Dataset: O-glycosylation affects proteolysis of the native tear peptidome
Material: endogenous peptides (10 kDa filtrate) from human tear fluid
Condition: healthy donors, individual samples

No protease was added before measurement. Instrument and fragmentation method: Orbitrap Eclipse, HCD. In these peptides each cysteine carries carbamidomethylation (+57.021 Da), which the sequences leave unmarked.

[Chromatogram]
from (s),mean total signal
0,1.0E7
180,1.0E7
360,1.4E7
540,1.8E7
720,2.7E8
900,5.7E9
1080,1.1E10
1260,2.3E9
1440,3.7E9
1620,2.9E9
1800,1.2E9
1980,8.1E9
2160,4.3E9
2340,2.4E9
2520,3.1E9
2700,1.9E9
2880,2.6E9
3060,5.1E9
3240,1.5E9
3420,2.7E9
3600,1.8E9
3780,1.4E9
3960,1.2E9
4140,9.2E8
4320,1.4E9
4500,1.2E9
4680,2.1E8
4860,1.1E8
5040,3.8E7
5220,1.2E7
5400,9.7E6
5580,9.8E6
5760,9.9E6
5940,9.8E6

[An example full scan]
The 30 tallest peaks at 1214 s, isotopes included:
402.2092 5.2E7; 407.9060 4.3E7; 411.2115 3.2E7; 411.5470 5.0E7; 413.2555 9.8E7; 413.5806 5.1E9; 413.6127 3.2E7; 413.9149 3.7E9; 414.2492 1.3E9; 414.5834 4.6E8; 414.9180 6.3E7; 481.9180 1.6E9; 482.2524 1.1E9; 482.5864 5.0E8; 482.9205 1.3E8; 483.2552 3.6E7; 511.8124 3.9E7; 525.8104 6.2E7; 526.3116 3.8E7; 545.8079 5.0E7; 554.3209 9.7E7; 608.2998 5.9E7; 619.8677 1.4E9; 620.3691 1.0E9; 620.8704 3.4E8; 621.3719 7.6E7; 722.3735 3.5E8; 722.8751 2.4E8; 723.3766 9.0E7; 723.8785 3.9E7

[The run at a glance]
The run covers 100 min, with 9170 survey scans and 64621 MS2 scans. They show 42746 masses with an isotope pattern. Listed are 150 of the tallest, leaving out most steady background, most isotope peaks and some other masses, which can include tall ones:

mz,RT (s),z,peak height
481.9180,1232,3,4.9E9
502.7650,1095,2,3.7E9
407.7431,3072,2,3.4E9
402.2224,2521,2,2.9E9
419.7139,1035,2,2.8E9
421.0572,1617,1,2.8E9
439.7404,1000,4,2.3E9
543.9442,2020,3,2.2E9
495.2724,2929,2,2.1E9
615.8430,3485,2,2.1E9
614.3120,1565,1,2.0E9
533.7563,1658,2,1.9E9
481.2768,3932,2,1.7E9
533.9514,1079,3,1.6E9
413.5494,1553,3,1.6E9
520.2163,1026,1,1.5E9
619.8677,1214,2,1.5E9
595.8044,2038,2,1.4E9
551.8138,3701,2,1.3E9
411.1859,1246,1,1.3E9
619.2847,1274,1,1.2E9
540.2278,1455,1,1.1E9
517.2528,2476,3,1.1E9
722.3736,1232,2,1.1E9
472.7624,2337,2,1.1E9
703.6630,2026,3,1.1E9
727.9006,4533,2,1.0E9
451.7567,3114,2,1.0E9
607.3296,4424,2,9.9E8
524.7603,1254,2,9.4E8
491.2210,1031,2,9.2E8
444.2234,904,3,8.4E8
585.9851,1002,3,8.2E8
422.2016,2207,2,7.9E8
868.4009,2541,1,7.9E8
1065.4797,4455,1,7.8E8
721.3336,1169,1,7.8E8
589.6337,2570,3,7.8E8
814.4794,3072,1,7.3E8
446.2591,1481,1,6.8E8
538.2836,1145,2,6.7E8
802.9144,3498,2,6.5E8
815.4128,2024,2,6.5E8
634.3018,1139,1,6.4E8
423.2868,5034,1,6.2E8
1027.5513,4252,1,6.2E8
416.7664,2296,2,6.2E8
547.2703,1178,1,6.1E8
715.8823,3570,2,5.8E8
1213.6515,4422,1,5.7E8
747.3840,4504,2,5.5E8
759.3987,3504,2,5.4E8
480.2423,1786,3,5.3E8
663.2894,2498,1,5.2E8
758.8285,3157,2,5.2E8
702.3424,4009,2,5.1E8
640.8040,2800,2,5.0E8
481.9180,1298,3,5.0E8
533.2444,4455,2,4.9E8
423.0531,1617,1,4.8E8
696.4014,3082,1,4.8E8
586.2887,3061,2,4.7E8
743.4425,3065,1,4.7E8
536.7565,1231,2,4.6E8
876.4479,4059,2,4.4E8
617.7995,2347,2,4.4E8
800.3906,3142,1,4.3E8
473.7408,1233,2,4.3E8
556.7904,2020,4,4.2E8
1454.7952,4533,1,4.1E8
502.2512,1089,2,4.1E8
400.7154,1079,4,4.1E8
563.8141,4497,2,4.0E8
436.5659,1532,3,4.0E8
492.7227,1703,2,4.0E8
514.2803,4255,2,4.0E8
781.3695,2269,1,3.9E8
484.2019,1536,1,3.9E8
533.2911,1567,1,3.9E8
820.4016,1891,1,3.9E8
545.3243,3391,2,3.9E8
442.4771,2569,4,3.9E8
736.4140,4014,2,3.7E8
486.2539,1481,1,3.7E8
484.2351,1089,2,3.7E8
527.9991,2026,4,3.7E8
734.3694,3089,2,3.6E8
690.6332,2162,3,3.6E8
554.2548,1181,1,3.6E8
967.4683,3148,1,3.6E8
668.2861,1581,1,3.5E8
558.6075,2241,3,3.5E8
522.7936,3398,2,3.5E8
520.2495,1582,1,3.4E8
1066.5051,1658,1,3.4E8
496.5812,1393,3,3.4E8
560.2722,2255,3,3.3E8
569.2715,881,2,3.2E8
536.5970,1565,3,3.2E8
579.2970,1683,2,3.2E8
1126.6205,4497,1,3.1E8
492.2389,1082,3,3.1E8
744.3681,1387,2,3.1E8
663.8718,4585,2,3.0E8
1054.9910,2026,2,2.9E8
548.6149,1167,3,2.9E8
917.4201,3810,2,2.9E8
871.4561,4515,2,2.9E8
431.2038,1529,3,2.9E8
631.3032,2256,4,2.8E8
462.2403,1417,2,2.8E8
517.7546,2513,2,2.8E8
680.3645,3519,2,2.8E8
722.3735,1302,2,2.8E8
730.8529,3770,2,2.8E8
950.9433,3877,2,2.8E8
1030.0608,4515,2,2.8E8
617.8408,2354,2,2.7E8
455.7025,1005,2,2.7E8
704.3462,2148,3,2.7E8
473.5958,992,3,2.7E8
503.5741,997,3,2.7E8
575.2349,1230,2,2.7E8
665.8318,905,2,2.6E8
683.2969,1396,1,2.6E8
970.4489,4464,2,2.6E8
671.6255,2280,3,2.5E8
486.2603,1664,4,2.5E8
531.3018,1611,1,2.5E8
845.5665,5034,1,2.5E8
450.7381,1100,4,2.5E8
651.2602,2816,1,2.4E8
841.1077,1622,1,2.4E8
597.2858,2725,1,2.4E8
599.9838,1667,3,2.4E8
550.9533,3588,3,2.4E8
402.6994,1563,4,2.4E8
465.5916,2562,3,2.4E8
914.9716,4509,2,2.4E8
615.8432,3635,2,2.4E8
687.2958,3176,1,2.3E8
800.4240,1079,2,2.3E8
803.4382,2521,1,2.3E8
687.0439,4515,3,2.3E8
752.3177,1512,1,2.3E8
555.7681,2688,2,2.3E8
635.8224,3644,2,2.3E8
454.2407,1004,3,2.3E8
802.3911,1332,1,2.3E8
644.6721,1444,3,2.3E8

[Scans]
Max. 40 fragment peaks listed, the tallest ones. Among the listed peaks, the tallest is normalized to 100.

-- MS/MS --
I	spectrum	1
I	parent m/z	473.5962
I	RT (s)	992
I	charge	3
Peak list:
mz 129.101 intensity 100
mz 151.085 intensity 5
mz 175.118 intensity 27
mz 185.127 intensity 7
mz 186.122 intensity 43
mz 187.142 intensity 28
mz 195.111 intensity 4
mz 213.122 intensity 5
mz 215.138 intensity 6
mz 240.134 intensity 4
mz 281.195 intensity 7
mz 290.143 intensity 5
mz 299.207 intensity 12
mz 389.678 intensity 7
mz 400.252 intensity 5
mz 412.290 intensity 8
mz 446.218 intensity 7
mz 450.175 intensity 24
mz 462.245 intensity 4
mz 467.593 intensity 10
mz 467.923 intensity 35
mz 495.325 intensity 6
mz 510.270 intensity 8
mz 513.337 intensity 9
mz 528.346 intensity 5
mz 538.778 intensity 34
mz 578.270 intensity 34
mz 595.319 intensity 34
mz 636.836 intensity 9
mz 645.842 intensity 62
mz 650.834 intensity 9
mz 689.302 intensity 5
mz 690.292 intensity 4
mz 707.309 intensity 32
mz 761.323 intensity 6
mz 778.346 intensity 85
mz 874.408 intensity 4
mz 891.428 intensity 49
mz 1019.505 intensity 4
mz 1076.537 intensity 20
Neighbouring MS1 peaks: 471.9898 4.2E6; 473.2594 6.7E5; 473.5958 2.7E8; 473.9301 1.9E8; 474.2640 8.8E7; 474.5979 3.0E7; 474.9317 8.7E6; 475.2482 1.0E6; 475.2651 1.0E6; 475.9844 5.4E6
Ranking:
1. KTLGKIAEKCDR [0.99]
Peak annotations:
ion	m/z
y6	778.346
y11^2	645.842
y7	891.428
int. GK	186.122
parent-17^3	467.923
y4	578.270
y10^2	595.319
y9^2	538.778
y5	707.309
int. TL-28	187.142
y1	175.118
y3	450.175
y9	1076.537
int. LGK	299.207
parent-18^3	467.593
y11-18^2	636.836
y8^2	510.270
int. LGKI	412.290
y7^2	446.218
int. IA	185.127
y6^2	389.678
y6-17	761.323
int. TL	215.138
y2	290.143
b5	528.346
b4	400.252
b2-17	213.122
y5-18	689.302
y5-17	690.292
y7-17	874.408

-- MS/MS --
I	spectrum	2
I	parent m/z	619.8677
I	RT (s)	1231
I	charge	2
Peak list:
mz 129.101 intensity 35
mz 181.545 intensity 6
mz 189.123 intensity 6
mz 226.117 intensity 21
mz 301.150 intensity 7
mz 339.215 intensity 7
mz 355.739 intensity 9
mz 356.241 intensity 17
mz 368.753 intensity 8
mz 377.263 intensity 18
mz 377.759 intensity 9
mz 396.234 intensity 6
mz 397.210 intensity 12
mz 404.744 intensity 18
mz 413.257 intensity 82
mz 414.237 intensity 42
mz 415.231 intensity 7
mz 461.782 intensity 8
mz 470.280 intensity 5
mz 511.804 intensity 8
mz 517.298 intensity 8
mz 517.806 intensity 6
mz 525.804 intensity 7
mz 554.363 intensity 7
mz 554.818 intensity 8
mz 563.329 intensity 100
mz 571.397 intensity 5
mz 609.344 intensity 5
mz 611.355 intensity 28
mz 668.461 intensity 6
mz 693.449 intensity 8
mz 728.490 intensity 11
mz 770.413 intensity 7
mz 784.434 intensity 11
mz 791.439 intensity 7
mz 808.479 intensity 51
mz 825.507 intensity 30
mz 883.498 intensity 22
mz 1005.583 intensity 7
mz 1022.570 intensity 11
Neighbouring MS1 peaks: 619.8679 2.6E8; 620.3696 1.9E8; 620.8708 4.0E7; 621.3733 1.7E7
Ranking:
1. KRAKVGAGGGAPVA [0.45]
2. something unlisted [0.55]
Peak annotations:
ion	m/z
b9^2	413.257
b9-17	808.479
y5	414.237
b9	825.507
parent-17^2	611.355
y11	883.498
int. GAP	226.117
b9-17^2	404.744
b3	356.241
b7-18	693.449
b12-17^2	517.298
b3-17	339.215
b12^2	525.804
y2	189.123

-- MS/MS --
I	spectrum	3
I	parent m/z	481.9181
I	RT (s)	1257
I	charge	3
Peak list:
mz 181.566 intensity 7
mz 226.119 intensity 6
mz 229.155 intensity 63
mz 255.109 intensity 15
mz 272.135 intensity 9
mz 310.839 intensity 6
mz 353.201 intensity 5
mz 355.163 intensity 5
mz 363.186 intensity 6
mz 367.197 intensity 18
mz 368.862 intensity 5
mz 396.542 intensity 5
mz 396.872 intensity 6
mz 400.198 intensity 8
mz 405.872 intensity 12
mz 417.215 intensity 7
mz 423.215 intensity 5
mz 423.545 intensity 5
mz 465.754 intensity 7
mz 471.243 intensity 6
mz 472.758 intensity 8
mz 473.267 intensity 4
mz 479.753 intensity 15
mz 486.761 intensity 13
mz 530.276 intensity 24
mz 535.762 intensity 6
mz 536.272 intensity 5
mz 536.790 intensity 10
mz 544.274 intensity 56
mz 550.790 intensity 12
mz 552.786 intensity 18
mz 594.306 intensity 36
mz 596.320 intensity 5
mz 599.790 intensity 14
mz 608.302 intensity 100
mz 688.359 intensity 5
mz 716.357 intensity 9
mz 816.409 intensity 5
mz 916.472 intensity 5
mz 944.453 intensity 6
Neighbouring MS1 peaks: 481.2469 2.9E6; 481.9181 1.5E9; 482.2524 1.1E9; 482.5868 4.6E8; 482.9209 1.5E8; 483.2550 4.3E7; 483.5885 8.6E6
Ranking:
1. DRPARHPQEQPL [0.99]
Peak annotations:
ion	m/z
b10^2	608.302
y2	229.155
b9^2	544.274
b6^2	367.197
b8^2	479.753
b2-17	255.109
b10-17^2	599.790
b2	272.135
b6-17	716.357
int. PQ	226.119
b8-17^2	471.243
b9-17^2	535.762
b5	596.320
int. PQE	355.163

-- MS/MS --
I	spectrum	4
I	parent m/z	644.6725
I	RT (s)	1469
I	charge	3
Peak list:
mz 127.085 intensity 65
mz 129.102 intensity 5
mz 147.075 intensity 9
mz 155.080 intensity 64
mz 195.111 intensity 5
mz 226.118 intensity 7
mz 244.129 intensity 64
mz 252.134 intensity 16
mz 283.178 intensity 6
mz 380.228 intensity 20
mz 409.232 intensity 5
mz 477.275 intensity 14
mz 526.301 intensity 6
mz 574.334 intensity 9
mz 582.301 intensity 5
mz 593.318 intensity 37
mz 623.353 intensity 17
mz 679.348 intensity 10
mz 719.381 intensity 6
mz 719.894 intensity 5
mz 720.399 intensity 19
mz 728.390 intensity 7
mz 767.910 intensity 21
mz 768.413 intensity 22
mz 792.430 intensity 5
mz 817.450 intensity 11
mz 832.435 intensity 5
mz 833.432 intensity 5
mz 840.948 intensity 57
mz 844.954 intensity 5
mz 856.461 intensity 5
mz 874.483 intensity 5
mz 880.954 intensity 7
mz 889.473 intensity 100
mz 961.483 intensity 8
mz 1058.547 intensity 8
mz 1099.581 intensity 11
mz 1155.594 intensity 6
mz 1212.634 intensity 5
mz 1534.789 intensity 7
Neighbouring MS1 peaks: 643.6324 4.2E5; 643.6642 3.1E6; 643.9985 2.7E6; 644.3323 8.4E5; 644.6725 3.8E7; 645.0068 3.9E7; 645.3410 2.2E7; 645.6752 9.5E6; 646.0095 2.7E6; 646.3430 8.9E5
Ranking:
1. GPPPQGGNKPQGPPPPGKPQ [0.99]
Peak annotations:
ion	m/z
y18^2	889.473
a2	127.085
y2	244.129
b2	155.080
y17^2	840.948
y18^3	593.318
int. PPGK	380.228
y7	720.399
y6	623.353
b3	252.134
y11	1099.581
y8	817.450
y1	147.075
int. PPPPGK	574.334
b11	1058.547
y15^2	728.390
y18-17^2	880.954
y2-18	226.118
int. PGK	283.178
y5	526.301
y16^2	792.430
int. PQGGNK	582.301
b13	1212.634
b9	833.432
b18^2	844.954
y8^2	409.232
y17-17^2	832.435
y9	874.483

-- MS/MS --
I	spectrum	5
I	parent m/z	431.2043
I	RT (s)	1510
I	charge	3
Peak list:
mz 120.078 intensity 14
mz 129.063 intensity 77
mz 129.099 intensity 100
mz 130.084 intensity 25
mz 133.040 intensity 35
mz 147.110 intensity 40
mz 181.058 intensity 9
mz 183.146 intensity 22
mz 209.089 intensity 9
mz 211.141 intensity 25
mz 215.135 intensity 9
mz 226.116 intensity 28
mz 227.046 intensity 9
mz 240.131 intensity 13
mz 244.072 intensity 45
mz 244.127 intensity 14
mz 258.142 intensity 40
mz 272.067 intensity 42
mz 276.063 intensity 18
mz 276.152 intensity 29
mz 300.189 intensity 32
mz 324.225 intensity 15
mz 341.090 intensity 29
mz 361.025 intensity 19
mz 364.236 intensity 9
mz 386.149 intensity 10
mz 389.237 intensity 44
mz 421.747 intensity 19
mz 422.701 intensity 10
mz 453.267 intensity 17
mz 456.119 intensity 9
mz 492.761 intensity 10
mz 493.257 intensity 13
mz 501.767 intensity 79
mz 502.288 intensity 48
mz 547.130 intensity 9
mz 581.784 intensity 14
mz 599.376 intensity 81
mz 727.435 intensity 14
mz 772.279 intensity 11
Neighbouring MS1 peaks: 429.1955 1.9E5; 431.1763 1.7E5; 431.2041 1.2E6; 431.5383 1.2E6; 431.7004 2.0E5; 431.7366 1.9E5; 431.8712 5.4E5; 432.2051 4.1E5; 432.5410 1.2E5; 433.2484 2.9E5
Ranking:
1. ECCDKPLLEK [0.99]
Peak annotations:
ion	m/z
y5	599.376
y8^2	501.767
y3	389.237
b2-18	272.067
y1	147.110
y2-18	258.142
y5^2	300.189
y2	276.152
y1-17	130.084
y7^2	421.747
int. PLLE	453.267
int. PLL	324.225
y9^2	581.784
y8-17^2	493.257
b6-18	772.279
y8-18^2	492.761
b4-18	547.130
y6^2	364.236

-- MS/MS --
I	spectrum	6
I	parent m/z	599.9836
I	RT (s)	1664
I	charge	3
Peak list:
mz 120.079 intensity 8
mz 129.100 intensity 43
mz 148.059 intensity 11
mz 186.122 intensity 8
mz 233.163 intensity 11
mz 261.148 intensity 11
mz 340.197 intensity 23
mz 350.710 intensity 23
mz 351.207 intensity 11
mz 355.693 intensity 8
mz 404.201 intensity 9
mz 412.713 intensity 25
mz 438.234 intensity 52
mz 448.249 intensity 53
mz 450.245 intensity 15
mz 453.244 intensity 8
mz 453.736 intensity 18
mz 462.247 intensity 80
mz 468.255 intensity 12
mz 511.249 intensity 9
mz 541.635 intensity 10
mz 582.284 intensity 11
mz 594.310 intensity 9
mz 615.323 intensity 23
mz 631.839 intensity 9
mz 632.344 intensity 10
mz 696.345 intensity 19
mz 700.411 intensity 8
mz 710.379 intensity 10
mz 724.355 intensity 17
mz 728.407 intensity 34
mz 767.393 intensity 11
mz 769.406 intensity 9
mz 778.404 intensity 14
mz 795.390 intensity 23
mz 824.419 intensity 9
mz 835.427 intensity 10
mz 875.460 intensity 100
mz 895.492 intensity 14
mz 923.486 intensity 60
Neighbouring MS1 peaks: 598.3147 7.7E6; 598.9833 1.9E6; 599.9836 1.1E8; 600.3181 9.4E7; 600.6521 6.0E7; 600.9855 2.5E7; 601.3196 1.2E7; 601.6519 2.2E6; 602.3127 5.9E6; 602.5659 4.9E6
Ranking:
1. KAGKGMHGGVPGGKQFIE [0.99]
Peak annotations:
ion	m/z
y8	875.460
b10^2	462.247
b10	923.486
y8^2	438.234
b9^2	412.713
int. PGGK	340.197
int. PGGKQF	615.323
b10-17^2	453.736
a10	895.492
y7	778.404
int. PGGKQ	468.255
y1	148.059
y2	261.148
b8	767.393
y17^2	835.427
b14^2 M+1	632.344
b7	710.379
b14^2	631.839
b9	824.419
b16^2	769.406
parent-17^3	594.310
b9-17^2	404.201
int. GK	186.122
b10-18^2	453.244
b7^2	355.693
b3-18^2	120.079

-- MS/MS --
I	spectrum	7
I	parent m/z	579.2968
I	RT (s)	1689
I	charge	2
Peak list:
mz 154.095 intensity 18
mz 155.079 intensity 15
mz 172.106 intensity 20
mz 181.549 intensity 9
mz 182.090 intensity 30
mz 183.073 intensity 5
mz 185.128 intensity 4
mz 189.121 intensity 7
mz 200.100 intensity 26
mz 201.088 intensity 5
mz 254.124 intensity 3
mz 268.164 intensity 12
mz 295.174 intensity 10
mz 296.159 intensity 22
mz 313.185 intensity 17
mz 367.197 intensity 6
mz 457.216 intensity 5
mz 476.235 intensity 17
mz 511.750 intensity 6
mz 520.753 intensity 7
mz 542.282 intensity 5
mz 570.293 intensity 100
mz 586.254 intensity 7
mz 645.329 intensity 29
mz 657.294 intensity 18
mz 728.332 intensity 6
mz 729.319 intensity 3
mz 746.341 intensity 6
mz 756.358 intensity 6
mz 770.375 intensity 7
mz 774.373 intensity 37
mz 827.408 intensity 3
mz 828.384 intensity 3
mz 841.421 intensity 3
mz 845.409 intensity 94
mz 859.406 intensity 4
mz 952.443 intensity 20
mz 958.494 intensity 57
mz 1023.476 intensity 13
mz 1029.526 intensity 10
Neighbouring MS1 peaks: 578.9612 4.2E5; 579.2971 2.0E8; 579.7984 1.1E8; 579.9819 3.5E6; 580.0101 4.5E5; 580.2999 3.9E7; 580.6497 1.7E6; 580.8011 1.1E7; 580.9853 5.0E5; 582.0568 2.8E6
Ranking:
1. QAIAENRADAV [0.99]
Peak annotations:
ion	m/z
parent-18^2	570.293
y8	845.409
y9	958.494
y7	774.373
b2-18	182.090
y6	645.329
b2	200.100
b3-17	296.159
a2	172.106
b9-17	952.443
b3	313.185
b9-18^2	476.235
b10-17	1023.476
y10	1029.526
b3-18	295.174
b10^2	520.753
y2	189.121
b4-17	367.197
y7-18	756.358
b10-18^2	511.750
int. NRAD	457.216
b2-17	183.073
int. AI	185.128
y8-18	827.408
y8-17	828.384

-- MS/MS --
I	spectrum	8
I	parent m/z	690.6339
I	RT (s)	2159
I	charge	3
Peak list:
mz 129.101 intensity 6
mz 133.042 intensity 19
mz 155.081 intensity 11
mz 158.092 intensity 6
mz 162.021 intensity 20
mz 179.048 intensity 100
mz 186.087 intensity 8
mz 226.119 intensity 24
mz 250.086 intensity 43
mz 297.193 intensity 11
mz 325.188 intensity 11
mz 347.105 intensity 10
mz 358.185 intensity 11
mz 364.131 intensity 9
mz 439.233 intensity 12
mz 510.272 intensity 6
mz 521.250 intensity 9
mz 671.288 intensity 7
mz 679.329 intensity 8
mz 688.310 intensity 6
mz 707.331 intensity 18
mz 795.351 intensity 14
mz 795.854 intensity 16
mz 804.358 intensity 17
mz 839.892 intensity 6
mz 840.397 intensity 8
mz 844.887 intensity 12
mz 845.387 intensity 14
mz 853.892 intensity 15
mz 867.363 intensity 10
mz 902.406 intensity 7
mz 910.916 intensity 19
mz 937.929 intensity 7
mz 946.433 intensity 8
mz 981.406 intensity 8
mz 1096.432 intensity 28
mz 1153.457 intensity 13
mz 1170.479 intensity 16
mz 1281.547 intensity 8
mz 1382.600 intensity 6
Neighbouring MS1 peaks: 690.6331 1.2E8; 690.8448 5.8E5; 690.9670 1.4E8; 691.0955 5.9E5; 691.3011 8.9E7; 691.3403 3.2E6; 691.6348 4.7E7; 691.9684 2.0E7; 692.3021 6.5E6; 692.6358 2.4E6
Ranking:
1. NSRYWCNDGKTPGAVNAC [0.99]
Peak annotations:
ion	m/z
y1	179.048
y2	250.086
b8	1096.432
int. PGA	226.119
immonium C(cam)	133.042
b16^2	910.916
b5	707.331
b14^2	804.358
b14-17^2	795.854
b15^2	853.892
b15-17^2	845.387
b14-18^2	795.351
b9	1153.457
int. PGAVN	439.233
b15-18^2	844.887
b3	358.185
int. PG	155.081
int. PGAV	325.188
b6	867.363
y3-17	347.105
y3	364.131
b4	521.250
b17^2	946.433
int. NA	186.087
b10	1281.547
b7	981.406
b17-17^2	937.929
b16-17^2	902.406
y7-17	671.288
b11	1382.600
y7	688.310
int. NA-28	158.092
int. PGAVNA	510.272

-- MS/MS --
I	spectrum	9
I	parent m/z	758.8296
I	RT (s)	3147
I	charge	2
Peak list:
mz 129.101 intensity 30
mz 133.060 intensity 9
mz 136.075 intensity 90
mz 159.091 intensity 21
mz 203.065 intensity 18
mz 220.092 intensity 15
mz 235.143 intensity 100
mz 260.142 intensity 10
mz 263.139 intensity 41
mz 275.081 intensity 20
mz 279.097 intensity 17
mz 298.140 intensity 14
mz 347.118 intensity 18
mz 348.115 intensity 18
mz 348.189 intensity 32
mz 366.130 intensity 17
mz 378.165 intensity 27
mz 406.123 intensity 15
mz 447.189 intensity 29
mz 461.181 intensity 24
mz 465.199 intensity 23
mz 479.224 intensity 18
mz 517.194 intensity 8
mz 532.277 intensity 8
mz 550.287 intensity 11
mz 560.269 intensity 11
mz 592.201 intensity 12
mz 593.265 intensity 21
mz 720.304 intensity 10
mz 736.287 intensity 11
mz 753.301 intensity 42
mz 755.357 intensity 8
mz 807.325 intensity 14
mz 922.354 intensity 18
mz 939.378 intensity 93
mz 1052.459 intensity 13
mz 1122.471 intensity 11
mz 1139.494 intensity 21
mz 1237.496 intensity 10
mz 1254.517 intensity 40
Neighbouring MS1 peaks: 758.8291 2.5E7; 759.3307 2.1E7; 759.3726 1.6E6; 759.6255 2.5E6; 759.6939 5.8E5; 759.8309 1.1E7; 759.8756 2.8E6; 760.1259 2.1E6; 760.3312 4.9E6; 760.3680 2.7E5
Ranking:
1. VYDSIWCNMKSN [0.99]
Peak annotations:
ion	m/z
a2	235.143
y7	939.378
immonium Y	136.075
y6	753.301
b2	263.139
y10	1254.517
y3	348.189
b4-18	447.189
b3	378.165
y7-18^2	461.181
b4	465.199
y9	1139.494
y5	593.265
immonium W	159.091
int. CN	275.081
y2-17	203.065
y4	479.224
y7-17	922.354
int. YDS-18	348.115
int. WC	347.118
int. YD	279.097
int. YDS	366.130
y2	220.092
int. CNM	406.123
y8	1052.459
int. WCNM	592.201
y9-17	1122.471
b5-18	560.269
y10-17	1237.496
int. MK	260.142
y1	133.060

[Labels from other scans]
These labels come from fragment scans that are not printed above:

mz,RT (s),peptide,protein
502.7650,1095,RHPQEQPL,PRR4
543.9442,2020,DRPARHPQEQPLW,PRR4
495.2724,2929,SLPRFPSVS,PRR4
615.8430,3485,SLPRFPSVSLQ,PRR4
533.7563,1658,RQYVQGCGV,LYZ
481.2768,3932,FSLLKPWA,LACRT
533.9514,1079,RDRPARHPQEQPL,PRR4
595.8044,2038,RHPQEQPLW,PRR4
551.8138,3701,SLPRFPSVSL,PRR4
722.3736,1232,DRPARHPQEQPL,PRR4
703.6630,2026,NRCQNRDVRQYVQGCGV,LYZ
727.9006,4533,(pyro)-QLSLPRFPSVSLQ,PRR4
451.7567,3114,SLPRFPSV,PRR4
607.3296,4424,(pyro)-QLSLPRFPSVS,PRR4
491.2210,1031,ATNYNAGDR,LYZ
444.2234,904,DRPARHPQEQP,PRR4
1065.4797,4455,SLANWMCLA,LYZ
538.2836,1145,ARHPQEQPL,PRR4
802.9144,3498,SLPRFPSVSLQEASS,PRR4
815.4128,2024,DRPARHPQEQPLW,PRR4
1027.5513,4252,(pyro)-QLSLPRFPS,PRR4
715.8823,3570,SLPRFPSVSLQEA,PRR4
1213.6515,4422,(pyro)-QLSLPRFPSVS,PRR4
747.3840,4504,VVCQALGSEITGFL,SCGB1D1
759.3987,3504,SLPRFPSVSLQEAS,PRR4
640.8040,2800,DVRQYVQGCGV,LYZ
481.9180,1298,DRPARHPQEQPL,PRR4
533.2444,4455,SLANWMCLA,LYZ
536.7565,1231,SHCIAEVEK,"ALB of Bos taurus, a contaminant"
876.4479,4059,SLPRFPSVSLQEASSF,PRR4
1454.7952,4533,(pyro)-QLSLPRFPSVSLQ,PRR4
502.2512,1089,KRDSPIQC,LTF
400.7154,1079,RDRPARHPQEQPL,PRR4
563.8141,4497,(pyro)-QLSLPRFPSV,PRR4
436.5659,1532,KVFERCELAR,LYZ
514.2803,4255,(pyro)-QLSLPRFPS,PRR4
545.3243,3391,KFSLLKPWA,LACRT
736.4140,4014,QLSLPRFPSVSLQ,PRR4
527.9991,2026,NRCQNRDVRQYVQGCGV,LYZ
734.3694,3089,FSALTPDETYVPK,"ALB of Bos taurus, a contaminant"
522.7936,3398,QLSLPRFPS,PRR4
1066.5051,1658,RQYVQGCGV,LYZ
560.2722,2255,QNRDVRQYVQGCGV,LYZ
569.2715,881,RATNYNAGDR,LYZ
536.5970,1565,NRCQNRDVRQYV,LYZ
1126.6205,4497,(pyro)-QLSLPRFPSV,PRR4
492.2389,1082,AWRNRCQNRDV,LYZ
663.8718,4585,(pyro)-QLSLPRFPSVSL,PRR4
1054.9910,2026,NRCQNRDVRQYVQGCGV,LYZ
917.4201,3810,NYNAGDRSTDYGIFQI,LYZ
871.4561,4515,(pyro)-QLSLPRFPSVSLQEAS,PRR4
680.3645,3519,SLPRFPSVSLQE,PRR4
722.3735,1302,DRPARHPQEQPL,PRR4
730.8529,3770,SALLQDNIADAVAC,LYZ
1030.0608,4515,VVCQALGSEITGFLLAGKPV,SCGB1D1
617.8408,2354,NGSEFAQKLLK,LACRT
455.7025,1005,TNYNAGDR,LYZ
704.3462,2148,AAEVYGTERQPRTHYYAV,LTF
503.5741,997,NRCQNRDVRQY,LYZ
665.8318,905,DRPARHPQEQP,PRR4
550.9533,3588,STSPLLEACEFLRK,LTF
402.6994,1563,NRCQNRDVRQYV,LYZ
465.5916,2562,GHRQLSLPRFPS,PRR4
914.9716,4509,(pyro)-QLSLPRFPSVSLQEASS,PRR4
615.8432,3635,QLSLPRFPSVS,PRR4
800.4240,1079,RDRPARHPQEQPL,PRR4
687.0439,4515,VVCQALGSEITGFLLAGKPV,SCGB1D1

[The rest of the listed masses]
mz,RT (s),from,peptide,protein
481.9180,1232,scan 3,DRPARHPQEQPL,PRR4
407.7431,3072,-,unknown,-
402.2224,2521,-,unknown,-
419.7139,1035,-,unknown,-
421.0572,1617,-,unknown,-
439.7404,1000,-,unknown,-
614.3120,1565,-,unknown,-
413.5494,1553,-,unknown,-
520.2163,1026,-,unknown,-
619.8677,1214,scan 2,KRAKVGAGGGAPVA (only a guess),"SPEG, if the peptide is right"
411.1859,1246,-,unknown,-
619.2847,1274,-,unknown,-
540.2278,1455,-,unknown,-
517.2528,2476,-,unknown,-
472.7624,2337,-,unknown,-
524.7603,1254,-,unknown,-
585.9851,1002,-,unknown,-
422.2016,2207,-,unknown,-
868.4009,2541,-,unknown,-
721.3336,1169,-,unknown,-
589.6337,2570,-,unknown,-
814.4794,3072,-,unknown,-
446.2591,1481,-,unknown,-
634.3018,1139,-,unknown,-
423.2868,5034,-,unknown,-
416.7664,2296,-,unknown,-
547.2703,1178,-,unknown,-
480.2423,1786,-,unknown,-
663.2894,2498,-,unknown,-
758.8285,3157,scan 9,VYDSIWCNMKSN,SCGB2A1
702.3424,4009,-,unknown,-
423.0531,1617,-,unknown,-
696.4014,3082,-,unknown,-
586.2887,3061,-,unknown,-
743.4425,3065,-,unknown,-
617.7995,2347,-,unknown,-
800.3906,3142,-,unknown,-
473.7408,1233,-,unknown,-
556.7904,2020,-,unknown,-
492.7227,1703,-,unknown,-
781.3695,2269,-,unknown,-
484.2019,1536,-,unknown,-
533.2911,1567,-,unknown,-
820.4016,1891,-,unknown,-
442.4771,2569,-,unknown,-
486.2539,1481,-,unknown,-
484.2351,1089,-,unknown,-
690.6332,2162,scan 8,NSRYWCNDGKTPGAVNAC,LYZ
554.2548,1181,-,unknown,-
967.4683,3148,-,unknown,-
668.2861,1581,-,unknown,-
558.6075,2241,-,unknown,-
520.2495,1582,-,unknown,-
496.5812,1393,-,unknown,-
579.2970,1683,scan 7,QAIAENRADAV,LTF
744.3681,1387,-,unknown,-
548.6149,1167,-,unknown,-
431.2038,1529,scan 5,ECCDKPLLEK,"ALB of Bos taurus, a contaminant"
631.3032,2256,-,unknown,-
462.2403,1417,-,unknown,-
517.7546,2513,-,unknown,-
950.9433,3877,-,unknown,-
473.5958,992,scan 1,KTLGKIAEKCDR,SCGB1D1
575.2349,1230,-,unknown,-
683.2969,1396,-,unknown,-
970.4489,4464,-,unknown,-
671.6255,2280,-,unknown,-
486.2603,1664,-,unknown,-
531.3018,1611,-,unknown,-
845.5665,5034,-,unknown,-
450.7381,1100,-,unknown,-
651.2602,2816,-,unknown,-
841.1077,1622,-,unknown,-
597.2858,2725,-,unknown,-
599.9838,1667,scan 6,KAGKGMHGGVPGGKQFIE,LACRT
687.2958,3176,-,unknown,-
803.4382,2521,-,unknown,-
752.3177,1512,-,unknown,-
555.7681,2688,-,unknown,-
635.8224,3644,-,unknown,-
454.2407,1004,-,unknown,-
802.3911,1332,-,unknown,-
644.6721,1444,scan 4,GPPPQGGNKPQGPPPPGKPQ,PRB2 (or a close relative)

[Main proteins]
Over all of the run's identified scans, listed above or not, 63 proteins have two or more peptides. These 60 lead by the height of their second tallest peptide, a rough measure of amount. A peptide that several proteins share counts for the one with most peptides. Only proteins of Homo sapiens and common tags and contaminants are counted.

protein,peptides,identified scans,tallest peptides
"Proline-rich protein 4 (PRR4, Q16378)",191,1835,4.9E9 3.7E9 2.2E9
"Lysozyme C (LYZ, P61626)",468,2176,5.1E9 1.9E9 1.1E9
"Albumin (ALB, P02769, Bos taurus), a common contaminant",82,375,4.6E8 4.2E8 3.6E8
"Extracellular glycoprotein lacritin (LACRT, Q9GZZ8)",193,974,1.7E9 3.9E8 2.7E8
"Lactotransferrin (LTF, P02788)",342,1309,4.1E8 3.2E8 2.7E8
"Secretoglobin family 1D member 1 (SCGB1D1, O95968)",105,397,5.5E8 2.8E8 2.7E8
"Mammaglobin-B (SCGB2A1, O75556)",42,171,5.2E8 1.2E8 8.9E7
"Prolactin-inducible protein (PIP, P12273)",8,43,1.6E8 1.2E8 2.3E7
"Basic salivary proline-rich protein 2 (PRB2, P02812)",50,300,2.3E8 1.0E8 3.3E7
"Salivary acidic proline-rich phosphoprotein 1/2 (PRH1, P02810)",56,279,9.8E7 8.4E7 5.6E7
"Opiorphin prepropeptide (OPRPN, Q99935)",115,675,6.1E7 5.4E7 4.8E7
"Antileukoproteinase (SLPI, P03973)",46,202,1.5E8 4.2E7 3.9E7
"Lipocalin-1 (LCN1, P31025)",37,115,1.2E8 3.2E7 2.5E7
"Basic salivary proline-rich protein 4 (PRB4, P10163)",21,78,3.6E7 3.2E7 1.8E7
"Zinc-alpha-2-glycoprotein (AZGP1, P25311)",29,83,2.6E7 2.5E7 1.9E7
"Cystatin-S (CST4, P01036)",18,64,3.0E7 1.9E7 1.3E7
"Mucin-like protein 1 (MUCL1, Q96DR8)",6,21,2.0E7 1.9E7 1.0E7
"Polymeric immunoglobulin receptor (PIGR, P01833)",60,129,2.5E7 1.6E7 1.6E7
"Filaggrin (FLG, P20930), a common contaminant",50,96,1.2E8 1.4E7 8.7E6
"Submaxillary gland androgen-regulated protein 3B (SMR3B, P02814)",22,141,2.1E7 1.3E7 6.6E6
"Dermcidin (DCD, P81605), a common contaminant",36,87,4.4E7 1.3E7 1.2E7
"Phospholipase A2, membrane associated (PLA2G2A, P14555)",21,52,1.2E7 1.2E7 8.6E6
"C-X-C motif chemokine 17 (CXCL17, Q6UXB2)",4,12,1.2E7 1.1E7 2.7E6
"Basic salivary proline-rich protein 1 (PRB1, P04280)",11,43,2.3E7 8.9E6 8.6E6
"Basic salivary proline-rich protein 3 (PRB3, Q04118)",13,60,1.8E7 7.8E6 7.3E6
"Statherin (STATH, P02808)",23,61,1.1E7 7.3E6 6.8E6
"Immunoglobulin J chain (JCHAIN, P01591)",6,13,1.0E7 6.6E6 2.9E6
"Beta-2-microglobulin (B2M, P61769)",7,26,6.0E6 6.0E6 4.6E6
"Scavenger receptor cysteine-rich domain-containing protein DMBT1 (DMBT1, Q9UGM3)",11,51,1.5E7 5.5E6 4.3E6
"Immunoglobulin heavy constant alpha 1 (IGHA1, P01876)",6,9,7.5E6 3.9E6 2.5E6
"Cystatin-SN (CST1, P01037)",3,4,5.6E6 2.9E6 3.7E5
Immunoglobulin lambda-1 light chain (P0DOX8) (or a close relative),4,6,1.2E7 2.5E6 4.6E5
"Cystatin-C (CST3, P01034)",3,5,3.6E6 2.5E6 7.0E5
"Immunoglobulin kappa constant (IGKC, P01834) (or a close relative)",9,28,4.6E6 2.2E6 1.9E6
"Thymosin beta-4 (TMSB4X, P62328)",2,4,3.6E6 2.0E6
"Neutrophil defensin 1 (DEFA1, P59665)",4,8,7.0E6 1.9E6 1.1E6
"Keratin, type II cytoskeletal 6A (KRT6A, P02538), a common contaminant",3,3,2.5E6 1.9E6 4.3E5
"Filaggrin-2 (FLG2, Q5D862), a common contaminant",17,21,8.1E6 1.7E6 1.2E6
"Keratin, type II cytoskeletal 1 (KRT1, P04264), a common contaminant",6,8,7.1E6 1.7E6 1.4E6
"Glyceraldehyde-3-phosphate dehydrogenase (GAPDH, P04406)",3,4,3.9E6 1.6E6 8.3E5
"Keratin, type I cytoskeletal 9 (KRT9, P35527), a common contaminant",2,4,2.4E6 1.5E6
Immunoglobulin alpha-2 heavy chain (P0DOX2),2,3,6.1E6 1.4E6
"Histatin-1 (HTN1, P15515)",5,8,2.8E7 1.3E6 1.1E6
"Histone H4 (H4C1, P62805)",2,3,2.0E6 1.3E6
"Mesothelin (MSLN, Q13421)",5,9,4.6E6 1.1E6 7.2E5
"Clusterin (CLU, P10909)",4,5,2.5E6 1.1E6 0
"Apolipoprotein A-II (APOA2, P02652)",2,3,4.5E6 1.0E6
"Calumenin (CALU, O43852)",3,3,3.9E6 9.2E5 0
"Haptoglobin (HP, P00738)",3,5,1.7E6 7.0E5 6.0E5
"Proline-rich protein 27 (PRR27, Q6MZM9)",4,11,2.4E6 6.7E5 5.9E5
"Prosaposin (PSAP, P07602)",2,4,1.5E6 5.6E5
"Albumin (ALB, P02768)",3,7,2.4E6 4.3E5 0
"Corneodesmosin (CDSN, Q15517), a common contaminant",2,3,1.5E6 4.3E5
"Beta-2-glycoprotein 1 (APOH, P02749)",2,4,3.4E6 4.2E5
"Beta-casein (CSN2, P02666, Bos taurus), a common contaminant",3,6,9.4E5 3.9E5 0
"Striated muscle preferentially expressed protein kinase (SPEG, Q15772)",2,10,1.5E9 0
"Actin, cytoplasmic 2 (ACTG1, P63261) (or a close relative)",3,4,1.7E6 0 0
"Histone H2B type 1-H (H2BC9, Q93079) (or a close relative)",2,3,1.0E6 0
"Alpha-enolase (ENO1, P06733)",2,3,0 0
"Multiple coagulation factor deficiency protein 2 (MCFD2, Q8NI22)",2,3,2.7E6 0